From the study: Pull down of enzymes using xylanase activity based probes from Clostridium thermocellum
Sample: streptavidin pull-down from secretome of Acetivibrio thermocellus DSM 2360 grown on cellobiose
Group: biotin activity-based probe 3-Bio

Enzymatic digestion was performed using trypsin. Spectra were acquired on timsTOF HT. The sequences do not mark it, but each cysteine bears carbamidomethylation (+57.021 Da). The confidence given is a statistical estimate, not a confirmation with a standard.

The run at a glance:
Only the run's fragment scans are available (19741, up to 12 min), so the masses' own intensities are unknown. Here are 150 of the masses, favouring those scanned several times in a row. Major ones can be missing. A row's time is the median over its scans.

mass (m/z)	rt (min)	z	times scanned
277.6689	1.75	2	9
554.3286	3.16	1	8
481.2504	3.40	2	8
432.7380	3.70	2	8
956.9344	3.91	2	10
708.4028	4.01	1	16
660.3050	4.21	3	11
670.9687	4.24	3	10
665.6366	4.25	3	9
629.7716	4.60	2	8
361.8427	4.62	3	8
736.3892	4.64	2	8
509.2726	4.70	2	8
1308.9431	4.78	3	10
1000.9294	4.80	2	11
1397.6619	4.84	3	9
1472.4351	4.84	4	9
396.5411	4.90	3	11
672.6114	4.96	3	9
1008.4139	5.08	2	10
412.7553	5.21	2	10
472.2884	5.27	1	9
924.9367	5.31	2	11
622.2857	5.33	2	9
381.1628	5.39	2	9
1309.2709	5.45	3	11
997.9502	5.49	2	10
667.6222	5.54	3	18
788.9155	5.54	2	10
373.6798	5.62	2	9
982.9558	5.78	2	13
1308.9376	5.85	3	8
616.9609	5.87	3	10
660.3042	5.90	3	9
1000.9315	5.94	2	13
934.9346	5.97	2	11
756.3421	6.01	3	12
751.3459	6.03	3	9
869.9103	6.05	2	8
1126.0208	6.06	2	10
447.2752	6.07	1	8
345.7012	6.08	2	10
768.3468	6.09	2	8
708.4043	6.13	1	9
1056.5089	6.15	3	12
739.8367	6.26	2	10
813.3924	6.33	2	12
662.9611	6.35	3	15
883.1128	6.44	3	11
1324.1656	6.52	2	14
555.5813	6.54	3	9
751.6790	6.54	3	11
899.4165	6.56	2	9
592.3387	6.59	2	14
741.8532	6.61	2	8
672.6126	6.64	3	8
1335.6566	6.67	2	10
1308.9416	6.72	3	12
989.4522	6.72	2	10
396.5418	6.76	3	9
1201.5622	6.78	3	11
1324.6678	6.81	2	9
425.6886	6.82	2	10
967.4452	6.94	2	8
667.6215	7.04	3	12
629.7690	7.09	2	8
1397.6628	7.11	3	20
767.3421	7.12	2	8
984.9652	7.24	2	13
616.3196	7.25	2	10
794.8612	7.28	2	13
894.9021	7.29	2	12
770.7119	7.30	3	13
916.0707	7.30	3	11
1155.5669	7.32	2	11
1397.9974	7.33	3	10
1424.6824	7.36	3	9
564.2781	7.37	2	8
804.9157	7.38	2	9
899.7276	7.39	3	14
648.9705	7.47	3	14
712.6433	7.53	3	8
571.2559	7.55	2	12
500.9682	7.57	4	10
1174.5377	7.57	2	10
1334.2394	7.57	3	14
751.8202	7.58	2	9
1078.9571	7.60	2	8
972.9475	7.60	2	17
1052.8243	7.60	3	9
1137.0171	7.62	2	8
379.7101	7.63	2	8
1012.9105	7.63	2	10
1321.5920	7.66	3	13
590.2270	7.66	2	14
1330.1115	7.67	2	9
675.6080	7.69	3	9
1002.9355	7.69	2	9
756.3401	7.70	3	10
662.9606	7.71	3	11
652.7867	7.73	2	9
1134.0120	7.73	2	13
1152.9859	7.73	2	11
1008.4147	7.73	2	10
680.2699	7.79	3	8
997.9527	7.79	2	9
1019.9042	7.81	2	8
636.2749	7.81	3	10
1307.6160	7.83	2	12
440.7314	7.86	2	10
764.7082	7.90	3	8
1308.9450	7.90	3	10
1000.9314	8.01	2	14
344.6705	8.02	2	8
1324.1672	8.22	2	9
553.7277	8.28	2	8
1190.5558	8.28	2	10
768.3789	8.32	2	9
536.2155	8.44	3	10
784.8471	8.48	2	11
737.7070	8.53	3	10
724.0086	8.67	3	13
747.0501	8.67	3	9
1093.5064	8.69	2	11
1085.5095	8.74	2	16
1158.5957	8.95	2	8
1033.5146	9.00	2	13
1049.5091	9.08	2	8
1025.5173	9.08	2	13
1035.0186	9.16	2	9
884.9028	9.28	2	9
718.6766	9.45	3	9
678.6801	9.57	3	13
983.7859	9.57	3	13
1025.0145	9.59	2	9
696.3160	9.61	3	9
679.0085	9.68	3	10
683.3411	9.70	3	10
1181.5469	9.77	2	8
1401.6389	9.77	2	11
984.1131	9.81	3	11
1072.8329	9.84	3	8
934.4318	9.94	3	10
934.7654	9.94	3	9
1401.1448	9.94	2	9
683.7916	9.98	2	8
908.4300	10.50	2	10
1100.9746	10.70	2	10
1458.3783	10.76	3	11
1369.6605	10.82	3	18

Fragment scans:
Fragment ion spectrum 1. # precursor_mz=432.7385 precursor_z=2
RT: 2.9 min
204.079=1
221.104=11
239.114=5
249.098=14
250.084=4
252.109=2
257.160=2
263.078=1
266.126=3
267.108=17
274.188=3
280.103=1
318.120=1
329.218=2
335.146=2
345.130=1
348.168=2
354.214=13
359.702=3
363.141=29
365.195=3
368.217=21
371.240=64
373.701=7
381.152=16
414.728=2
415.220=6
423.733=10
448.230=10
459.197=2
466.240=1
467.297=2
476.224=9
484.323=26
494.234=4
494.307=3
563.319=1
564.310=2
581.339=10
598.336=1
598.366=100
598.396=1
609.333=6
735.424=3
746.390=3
Peptide: EHNIPVR
Reliability: confident
Explained peaks: 598.366 = y(5), 371.240 = y(3), 363.141 = b(3)-H2O, 484.323 = y(4), 368.217 = y(6)++, 267.108 = b(2), 381.152 = b(3), 249.098 = b(2)-H2O, 354.214 = y(3)-NH3, 423.733 = parent-H2O++, 581.339 = y(5)-NH3, 476.224 = b(4)-H2O, 239.114 = a(2), 494.234 = b(4), 365.195 = int. HNI, 359.702 = y(6)-NH3++, 274.188 = y(2), 735.424 = y(6), 252.109 = int. HN, 467.297 = y(4)-NH3, 257.160 = y(2)-NH3, 466.240 = a(4)

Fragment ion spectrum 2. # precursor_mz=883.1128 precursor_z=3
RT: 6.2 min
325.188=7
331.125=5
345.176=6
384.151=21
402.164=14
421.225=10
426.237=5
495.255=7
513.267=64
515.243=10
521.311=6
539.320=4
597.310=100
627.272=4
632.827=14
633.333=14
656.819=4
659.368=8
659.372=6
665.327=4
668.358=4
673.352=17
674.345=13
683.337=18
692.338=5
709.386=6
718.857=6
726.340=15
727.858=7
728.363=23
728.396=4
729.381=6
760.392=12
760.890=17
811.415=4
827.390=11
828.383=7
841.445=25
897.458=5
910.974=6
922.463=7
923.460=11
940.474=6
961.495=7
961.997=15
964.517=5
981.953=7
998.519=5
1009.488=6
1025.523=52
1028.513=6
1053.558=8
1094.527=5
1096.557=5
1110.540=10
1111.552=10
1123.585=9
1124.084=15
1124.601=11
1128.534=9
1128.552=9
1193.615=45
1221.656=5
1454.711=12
Peptide: DGASAPQVTLSTPSAAPAPSPAPAQETK
Reliability: confident
Explained peaks: 597.310 = y(12)++, 513.267 = y(10)++, 1025.523 = y(10), 1193.615 = y(12), 841.445 = y(8), 384.151 = b(5)-H2O, 673.352 = y(6), 760.890 = y(16)++ iso1, 961.997 = y(20)++ iso1, 726.340 = b(8), 1124.084 = y(23)++ iso1, 633.333 = y(13)++ iso1, 402.164 = b(5), 632.827 = y(13)++, 760.392 = y(16)++, 1454.711 = b(16), 827.390 = b(9), 1111.552 = b(12)-H2O iso1, 1110.540 = b(12)-H2O, 421.225 = y(8)++, 1123.585 = y(23)++, 1128.552 = b(12), 922.463 = b(10)-H2O, 325.188 = int. PQV, 961.495 = y(20)++, 495.255 = int. PSAAPA, 940.474 = b(10), 1009.488 = b(11)-H2O, 910.974 = y(19)++, 331.125 = b(4), 1096.557 = y(11), 426.237 = int. PQVT, 627.272 = b(7), 539.320 = int. PQVTL

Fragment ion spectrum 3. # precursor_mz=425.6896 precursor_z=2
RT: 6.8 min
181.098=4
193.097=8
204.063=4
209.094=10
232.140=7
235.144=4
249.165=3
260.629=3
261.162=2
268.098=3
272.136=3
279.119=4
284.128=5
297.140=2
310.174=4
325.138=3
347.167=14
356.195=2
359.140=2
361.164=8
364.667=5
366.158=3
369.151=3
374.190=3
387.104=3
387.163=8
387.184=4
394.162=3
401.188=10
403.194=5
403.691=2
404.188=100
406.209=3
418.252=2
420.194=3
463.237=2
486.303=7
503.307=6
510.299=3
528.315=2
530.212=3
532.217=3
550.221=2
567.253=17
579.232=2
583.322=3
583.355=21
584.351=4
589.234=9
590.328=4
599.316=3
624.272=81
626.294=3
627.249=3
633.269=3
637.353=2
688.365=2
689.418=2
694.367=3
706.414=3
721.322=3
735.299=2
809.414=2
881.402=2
Peptide: EPGYGN(+0.98)GR
Reliability: confident
Explained peaks: 404.188 = y(4), 624.272 = y(6), 567.253 = y(5), 347.167 = y(3), 209.094 = b(2)-H2O, 361.164 = y(7)++, 387.163 = y(4)-NH3, 232.140 = y(2), 284.128 = b(3), 721.322 = y(7), 550.221 = y(5)-NH3

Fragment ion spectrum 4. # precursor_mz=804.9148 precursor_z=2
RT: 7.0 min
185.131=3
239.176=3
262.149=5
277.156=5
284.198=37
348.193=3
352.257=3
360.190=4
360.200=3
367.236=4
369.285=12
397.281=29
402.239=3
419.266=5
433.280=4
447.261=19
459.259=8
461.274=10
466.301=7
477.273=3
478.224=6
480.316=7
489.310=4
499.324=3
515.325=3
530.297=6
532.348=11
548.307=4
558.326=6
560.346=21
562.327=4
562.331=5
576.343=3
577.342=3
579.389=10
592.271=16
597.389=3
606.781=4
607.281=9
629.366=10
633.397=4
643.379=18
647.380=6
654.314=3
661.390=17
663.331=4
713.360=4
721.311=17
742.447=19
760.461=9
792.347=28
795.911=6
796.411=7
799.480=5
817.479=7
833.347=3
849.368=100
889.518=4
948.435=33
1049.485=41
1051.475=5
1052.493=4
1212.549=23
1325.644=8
Peptide: IAVLYTVGAENSESR
Reliability: confident
Explained peaks: 849.368 = y(8), 1049.485 = y(10), 284.198 = b(3), 948.435 = y(9), 397.281 = b(4), 792.347 = y(7), 1212.549 = y(11), 560.346 = b(5), 742.447 = b(7)-H2O, 447.261 = int. AVLY, 643.379 = b(6)-H2O, 661.390 = b(6), 721.311 = y(6), 592.271 = y(5), 369.285 = a(4), 532.348 = a(5), 760.461 = b(7), 1325.644 = y(12), 817.479 = b(8), 796.411 = parent-NH3++, 795.911 = parent-H2O++, 478.224 = y(4), 277.156 = int. LY, 799.480 = b(8)-H2O, 262.149 = y(2), 606.781 = y(11)++, 633.397 = a(6), 663.331 = y(12)++, 477.273 = int. VLYT, 654.314 = y(12)-H2O++, 185.131 = b(2)

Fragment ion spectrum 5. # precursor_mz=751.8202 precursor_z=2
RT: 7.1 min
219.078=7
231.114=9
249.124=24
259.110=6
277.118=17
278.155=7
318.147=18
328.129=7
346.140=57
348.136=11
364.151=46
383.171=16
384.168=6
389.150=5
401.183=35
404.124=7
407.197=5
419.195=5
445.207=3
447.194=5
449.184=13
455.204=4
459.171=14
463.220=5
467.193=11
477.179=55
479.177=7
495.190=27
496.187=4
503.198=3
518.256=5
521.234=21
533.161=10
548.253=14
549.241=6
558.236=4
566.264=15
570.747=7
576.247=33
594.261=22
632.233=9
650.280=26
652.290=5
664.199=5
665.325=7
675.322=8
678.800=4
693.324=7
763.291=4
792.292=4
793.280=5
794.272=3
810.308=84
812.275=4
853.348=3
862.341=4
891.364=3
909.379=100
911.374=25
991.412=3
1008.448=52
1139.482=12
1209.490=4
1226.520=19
Peptide: EFSMVVCENEMK
Reliability: confident
Explained peaks: 909.379 = y(7), 810.308 = y(6), 346.140 = b(3)-H2O, 477.179 = b(4)-H2O, 1008.448 = y(8), 364.151 = b(3), 576.247 = b(5)-H2O, 495.190 = b(4), 650.280 = y(5), 249.124 = a(2), 594.261 = b(5), 521.234 = y(4), 1226.520 = y(10), 318.147 = int. SMV, 277.118 = b(2), 566.264 = a(5), 1139.482 = y(9), 467.193 = a(4), 533.161 = int. CENE, 231.114 = int. MV, 675.322 = b(6)-H2O, 278.155 = y(2), 404.124 = int. CEN, 219.078 = int. SM, 693.324 = b(6), 259.110 = b(2)-H2O, 389.150 = int. VCE, 407.197 = y(3), 793.280 = y(6)-NH3, 792.292 = y(6)-H2O, 1209.490 = y(10)-NH3, 853.348 = b(7), 891.364 = y(7)-H2O, 991.412 = y(8)-NH3

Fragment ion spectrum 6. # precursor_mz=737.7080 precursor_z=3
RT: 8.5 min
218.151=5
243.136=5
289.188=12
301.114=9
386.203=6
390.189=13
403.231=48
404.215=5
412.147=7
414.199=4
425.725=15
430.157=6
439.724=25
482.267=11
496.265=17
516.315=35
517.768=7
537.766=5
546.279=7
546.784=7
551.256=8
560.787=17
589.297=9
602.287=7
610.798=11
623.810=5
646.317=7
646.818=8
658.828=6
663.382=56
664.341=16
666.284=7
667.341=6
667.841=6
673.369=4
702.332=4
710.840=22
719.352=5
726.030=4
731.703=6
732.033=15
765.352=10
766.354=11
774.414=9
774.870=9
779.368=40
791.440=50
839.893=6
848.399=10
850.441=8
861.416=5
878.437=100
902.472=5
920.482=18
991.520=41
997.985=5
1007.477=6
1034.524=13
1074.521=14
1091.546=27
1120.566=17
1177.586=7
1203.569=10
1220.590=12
Peptide: LGEHNIDVLEGNEQFINAAK
Reliability: confident
Explained peaks: 878.437 = b(8), 663.382 = y(6), 791.440 = y(7), 403.231 = y(4), 991.520 = b(9), 779.368 = b(7), 516.315 = y(5), 1091.546 = y(10), 439.724 = b(8)++, 710.840 = b(13)++, 920.482 = y(8), 560.787 = b(10)++, 496.265 = b(9)++, 1120.566 = b(10), 664.341 = b(6), 732.033 = parent-NH3+++, 1074.521 = y(10)-NH3, 390.189 = b(7)++, 1034.524 = y(9), 289.188 = y(3), 1220.590 = y(11), 766.354 = b(14)-NH3++, 610.798 = y(11)++, 848.399 = b(15)++, 1203.569 = y(11)-NH3, 774.870 = b(14)++, 774.414 = y(7)-NH3, 589.297 = b(11)++, 301.114 = int. EGN, 551.256 = b(5), 850.441 = a(8), 646.818 = b(12)++ iso1, 646.317 = b(12)++, 546.784 = y(10)++ iso1, 1177.586 = b(11), 546.279 = y(10)++, 602.287 = y(11)-NH3++, 517.768 = y(9)++, 839.893 = b(15)-NH3++, 658.828 = y(12)-NH3++, 731.703 = parent-H2O+++, 667.841 = y(12)++ iso1, 386.203 = y(4)-NH3, 667.341 = y(12)++, 430.157 = int. EGNE, 537.766 = y(10)-NH3++, 218.151 = y(2), 861.416 = b(8)-NH3, 243.136 = int. LE, 902.472 = y(8)-H2O, 414.199 = int. LEGN, 702.332 = b(13)-NH3++

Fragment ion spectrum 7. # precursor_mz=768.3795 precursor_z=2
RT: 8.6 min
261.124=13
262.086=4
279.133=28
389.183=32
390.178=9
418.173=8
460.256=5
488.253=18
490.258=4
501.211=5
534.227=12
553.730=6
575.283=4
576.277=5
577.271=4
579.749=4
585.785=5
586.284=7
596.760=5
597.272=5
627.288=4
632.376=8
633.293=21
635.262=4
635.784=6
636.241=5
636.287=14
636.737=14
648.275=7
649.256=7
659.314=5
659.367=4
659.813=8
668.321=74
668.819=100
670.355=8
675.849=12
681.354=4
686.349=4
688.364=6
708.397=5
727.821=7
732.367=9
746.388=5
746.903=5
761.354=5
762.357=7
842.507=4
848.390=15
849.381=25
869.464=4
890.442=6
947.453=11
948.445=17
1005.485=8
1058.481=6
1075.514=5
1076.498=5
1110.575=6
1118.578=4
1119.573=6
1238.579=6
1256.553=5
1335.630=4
Peptide: TCGVIEEDPAFGIK
Reliability: probable
Explained peaks: 390.178 = a(4), 632.376 = y(6), 418.173 = b(4), 1005.485 = y(9), 262.086 = b(2), 1118.578 = y(10)

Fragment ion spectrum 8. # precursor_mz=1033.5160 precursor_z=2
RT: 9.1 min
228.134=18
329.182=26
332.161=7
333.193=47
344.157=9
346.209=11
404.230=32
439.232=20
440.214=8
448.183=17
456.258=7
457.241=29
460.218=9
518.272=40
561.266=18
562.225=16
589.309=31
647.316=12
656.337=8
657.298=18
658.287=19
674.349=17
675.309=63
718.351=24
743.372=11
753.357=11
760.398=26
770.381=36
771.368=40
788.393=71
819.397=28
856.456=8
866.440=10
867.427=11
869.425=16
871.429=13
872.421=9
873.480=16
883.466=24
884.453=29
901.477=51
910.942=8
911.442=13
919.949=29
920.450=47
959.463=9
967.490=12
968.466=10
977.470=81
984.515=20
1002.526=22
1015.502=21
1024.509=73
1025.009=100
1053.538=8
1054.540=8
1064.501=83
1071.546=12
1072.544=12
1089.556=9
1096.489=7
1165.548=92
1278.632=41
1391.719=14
Peptide: INTQW(+31.99)LLTSGTTEANAWK
Reliability: probable
Explained peaks: 1025.009 = parent-NH3++, 1165.548 = y(11), 1064.501 = y(10), 977.470 = y(9), 1024.509 = parent-H2O++, 788.393 = b(6), 675.309 = b(5), 901.477 = b(7), 333.193 = y(2), 920.450 = y(8), 1278.632 = y(12), 518.272 = y(4), 771.368 = b(6)-NH3, 770.381 = b(6)-H2O, 404.230 = y(3), 589.309 = y(5), 457.241 = b(4), 919.949 = y(16)++, 884.453 = b(7)-NH3, 819.397 = y(7), 329.182 = b(3), 760.398 = a(6), 883.466 = b(7)-H2O, 718.351 = y(6), 1002.526 = b(8), 984.515 = b(8)-H2O, 439.232 = b(4)-H2O, 658.287 = b(5)-NH3, 561.266 = int. TQW(+31.99)L, 657.298 = b(5)-H2O, 228.134 = b(2), 448.183 = int. TQW(+31.99), 562.225 = int. NTQW(+31.99), 873.480 = a(7), 869.425 = y(15)++, 1391.719 = y(13), 911.442 = y(16)-NH3++, 647.316 = a(5), 1072.544 = b(9)-H2O iso1, 1071.546 = b(9)-H2O, 968.466 = y(17)-NH3++, 1089.556 = b(9), 344.157 = int. NTQ, 959.463 = y(9)-H2O, 460.218 = int. QW(+31.99)L, 440.214 = b(4)-NH3, 910.942 = y(16)-H2O++, 332.161 = int. W(+31.99)L

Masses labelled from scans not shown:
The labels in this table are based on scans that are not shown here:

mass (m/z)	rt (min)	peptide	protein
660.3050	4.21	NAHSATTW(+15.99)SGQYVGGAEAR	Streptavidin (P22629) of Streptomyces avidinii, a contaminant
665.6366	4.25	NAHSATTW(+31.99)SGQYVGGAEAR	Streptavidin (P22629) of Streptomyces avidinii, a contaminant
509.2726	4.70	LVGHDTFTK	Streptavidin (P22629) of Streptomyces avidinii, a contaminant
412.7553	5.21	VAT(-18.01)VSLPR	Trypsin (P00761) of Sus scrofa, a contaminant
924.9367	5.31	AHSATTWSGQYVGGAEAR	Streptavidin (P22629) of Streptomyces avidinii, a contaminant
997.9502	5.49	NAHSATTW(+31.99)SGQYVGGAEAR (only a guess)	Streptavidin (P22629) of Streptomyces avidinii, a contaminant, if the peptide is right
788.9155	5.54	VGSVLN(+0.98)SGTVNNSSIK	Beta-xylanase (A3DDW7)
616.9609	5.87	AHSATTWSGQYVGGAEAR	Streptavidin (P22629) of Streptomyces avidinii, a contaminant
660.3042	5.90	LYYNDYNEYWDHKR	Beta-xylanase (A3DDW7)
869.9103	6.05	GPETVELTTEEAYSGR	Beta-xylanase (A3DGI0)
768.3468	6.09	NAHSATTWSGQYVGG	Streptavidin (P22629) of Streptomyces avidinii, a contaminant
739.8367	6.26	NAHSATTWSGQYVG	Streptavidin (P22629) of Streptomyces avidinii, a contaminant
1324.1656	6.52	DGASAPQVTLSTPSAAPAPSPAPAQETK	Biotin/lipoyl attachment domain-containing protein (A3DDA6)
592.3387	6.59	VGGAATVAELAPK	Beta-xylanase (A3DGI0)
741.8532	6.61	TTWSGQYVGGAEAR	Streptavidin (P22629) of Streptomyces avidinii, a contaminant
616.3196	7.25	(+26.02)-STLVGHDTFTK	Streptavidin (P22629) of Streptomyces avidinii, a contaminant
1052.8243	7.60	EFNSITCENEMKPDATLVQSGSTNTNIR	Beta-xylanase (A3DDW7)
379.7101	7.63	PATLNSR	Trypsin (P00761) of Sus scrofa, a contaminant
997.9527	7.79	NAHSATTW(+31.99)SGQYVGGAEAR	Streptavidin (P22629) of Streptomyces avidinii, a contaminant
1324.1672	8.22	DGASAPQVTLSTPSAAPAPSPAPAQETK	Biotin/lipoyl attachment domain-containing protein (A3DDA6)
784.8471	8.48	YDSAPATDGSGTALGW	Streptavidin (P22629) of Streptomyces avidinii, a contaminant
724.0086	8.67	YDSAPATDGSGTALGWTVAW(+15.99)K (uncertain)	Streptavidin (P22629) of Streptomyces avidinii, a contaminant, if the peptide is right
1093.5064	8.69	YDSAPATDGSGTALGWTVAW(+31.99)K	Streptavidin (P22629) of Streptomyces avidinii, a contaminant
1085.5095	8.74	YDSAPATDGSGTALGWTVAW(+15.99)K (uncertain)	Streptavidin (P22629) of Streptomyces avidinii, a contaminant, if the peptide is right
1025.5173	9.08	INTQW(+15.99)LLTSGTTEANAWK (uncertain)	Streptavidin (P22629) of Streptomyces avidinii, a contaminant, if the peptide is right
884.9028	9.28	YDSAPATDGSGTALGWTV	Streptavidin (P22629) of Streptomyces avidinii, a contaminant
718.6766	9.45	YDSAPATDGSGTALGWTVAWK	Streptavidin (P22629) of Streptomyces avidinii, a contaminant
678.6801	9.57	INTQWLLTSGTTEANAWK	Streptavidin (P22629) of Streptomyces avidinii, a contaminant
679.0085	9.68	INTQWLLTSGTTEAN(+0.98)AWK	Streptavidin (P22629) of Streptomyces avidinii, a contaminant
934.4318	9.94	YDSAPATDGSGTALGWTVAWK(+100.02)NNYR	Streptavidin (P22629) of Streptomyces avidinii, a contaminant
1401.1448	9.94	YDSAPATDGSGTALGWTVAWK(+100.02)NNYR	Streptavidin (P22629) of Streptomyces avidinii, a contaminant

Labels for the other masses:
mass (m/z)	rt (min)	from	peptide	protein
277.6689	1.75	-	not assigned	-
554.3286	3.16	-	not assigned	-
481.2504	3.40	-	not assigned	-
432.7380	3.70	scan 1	EHNIPVR	Beta-xylanase (A3DGI0)
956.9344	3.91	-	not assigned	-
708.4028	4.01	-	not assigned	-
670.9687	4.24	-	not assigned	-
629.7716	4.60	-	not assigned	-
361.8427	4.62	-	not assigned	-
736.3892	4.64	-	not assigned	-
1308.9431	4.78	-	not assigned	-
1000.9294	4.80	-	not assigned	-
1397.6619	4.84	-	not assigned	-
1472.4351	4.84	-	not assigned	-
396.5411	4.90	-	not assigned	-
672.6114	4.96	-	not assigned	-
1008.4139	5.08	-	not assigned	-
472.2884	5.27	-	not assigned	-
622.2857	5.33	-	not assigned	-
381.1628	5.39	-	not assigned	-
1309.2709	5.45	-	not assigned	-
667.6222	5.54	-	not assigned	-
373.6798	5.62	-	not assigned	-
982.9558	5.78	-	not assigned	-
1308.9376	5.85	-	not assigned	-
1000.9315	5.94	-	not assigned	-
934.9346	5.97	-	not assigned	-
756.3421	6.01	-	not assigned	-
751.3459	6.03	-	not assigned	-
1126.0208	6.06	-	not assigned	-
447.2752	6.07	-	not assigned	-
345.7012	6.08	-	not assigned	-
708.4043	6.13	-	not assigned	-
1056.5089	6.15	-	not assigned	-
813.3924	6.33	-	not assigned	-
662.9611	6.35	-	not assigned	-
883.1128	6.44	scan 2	DGASAPQVTLSTPSAAPAPSPAPAQETK	Biotin/lipoyl attachment domain-containing protein (A3DDA6)
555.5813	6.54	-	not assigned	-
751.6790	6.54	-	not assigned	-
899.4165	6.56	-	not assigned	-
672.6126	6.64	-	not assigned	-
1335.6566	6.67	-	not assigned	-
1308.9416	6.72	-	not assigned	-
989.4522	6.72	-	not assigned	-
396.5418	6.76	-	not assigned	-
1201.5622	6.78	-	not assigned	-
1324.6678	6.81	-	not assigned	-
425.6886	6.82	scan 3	EPGYGN(+0.98)GR	Beta-xylanase (A3DDW7)
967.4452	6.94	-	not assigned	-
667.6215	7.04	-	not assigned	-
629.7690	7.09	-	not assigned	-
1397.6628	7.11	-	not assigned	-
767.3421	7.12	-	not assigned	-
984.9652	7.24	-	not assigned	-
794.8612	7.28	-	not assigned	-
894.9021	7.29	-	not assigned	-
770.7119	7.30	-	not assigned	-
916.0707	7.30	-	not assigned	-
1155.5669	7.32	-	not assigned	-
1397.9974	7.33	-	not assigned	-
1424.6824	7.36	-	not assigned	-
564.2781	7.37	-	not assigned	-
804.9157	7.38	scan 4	IAVLYTVGAENSESR	Periplasmic binding protein/LacI transcriptional regulator (A3DCF2)
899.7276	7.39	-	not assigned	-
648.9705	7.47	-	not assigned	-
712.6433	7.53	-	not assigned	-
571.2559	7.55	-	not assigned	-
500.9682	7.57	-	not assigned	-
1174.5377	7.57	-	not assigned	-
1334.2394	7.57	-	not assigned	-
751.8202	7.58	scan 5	EFSMVVCENEMK	xynZ
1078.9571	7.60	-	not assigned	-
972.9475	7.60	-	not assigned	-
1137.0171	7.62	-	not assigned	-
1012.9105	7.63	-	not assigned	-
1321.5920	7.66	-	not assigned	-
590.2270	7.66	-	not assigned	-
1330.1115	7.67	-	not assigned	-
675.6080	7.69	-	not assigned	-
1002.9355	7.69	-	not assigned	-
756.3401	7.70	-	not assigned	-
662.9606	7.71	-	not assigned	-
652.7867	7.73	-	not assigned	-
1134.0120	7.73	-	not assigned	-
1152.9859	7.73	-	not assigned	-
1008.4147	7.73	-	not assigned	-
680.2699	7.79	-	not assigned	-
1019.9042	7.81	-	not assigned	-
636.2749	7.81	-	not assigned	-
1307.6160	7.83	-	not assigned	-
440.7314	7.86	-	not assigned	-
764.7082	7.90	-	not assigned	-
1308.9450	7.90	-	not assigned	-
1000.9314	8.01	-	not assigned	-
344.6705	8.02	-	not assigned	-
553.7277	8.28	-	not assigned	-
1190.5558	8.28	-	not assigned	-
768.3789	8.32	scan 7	TCGVIEEDPAFGIK	Aldehyde-alcohol dehydrogenase (A3DCI2)
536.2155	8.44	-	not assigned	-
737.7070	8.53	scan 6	LGEHNIDVLEGNEQFINAAK	Trypsin (P00761) of Sus scrofa, a contaminant
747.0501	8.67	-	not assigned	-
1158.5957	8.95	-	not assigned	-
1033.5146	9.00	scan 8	INTQW(+31.99)LLTSGTTEANAWK	Streptavidin (P22629) of Streptomyces avidinii, a contaminant
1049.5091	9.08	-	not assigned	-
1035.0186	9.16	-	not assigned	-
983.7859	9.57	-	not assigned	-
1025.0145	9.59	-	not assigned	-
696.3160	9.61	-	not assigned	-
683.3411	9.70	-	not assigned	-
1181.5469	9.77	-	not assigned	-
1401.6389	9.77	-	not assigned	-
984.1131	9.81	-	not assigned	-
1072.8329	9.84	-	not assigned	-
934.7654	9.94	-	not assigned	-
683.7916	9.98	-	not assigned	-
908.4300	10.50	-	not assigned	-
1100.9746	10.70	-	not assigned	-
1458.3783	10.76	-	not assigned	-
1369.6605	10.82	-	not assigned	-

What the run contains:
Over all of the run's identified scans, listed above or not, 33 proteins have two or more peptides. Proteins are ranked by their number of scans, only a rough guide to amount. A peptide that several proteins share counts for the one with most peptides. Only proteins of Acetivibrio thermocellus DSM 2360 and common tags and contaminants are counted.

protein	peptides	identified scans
Streptavidin (P22629, Streptomyces avidinii), a common contaminant	67	947
Beta-xylanase (Cthe_1838, A3DGI0)	47	313
Beta-xylanase (Cthe_0912, A3DDW7)	70	291
Endo-1,4-beta-xylanase Z (xynZ, P10478)	56	235
Trypsin (P00761, Sus scrofa), a common contaminant	29	200
Keratin, type I cytoskeletal 10 (KRT10, P13645, Homo sapiens), a common contaminant	21	55
Biotin/lipoyl attachment domain-containing protein (Cthe_0700, A3DDA6)	14	54
Extracellular solute-binding protein family 1 (Cthe_1020, A3DE73)	23	52
Periplasmic binding protein/LacI transcriptional regulator (Cthe_0393, A3DCF2)	14	50
Keratin, type II cytoskeletal 1 (KRT1, P04264, Homo sapiens), a common contaminant	27	42
Keratin, type II cytoskeletal 2 epidermal (KRT2, P35908, Homo sapiens), a common contaminant	23	33
Keratin, type I cytoskeletal 9 (KRT9, P35527, Homo sapiens), a common contaminant	11	21
Aldehyde-alcohol dehydrogenase (Cthe_0423, A3DCI2)	12	16
Ig domain protein (Cthe_2348, A3DHX1)	10	16
Alcohol dehydrogenase GroES domain protein (Cthe_0388, A3DCE7)	9	13
Lipoprotein (Cthe_1555, A3DFQ2)	9	11
Beta-xylanase (Cthe_2590, A3DIL1)	7	9
Carbohydrate-binding CenC domain protein (Cthe_2805, A3DJ75)	5	8
Fructose-bisphosphate aldolase (Cthe_0349, A3DCA8)	4	7
Copper amine oxidase-like domain-containing protein (Cthe_1912, A3DGQ2)	4	5
PpiC-type peptidyl-prolyl cis-trans isomerase (Cthe_0555, A3DCW2)	4	5
Dockerin type 1 (Cthe_2038, A3DH18)	2	5
Flotillin-like protein FloA (floA, A3DDR3)	4	4
Iron-containing alcohol dehydrogenase (Cthe_0394, A3DCF3)	4	4
Glyceraldehyde-3-phosphate dehydrogenase (Cthe_0137, A3DBP9)	3	4
Keratin, type I cytoskeletal 14 (KRT14, P02533, Homo sapiens), a common contaminant	3	3
Aminoglycoside phosphotransferase (Cthe_0424, A3DCI3)	3	3
Alkyl hydroperoxide reductase C (Cthe_1965, A3DGV4)	3	3
H+transporting two-sector ATPase C subunit (Cthe_2263, A3DHN6)	2	3
Apolipoprotein A-I (APOA1, P15497, Bos taurus), a common contaminant	2	2
NADH dehydrogenase (Quinone) (Cthe_0429, A3DCI8)	2	2
Uncharacterized protein (Cthe_2806, A3DJ76)	2	2
Uncharacterized protein (Cthe_1372, A3DF75)	2	2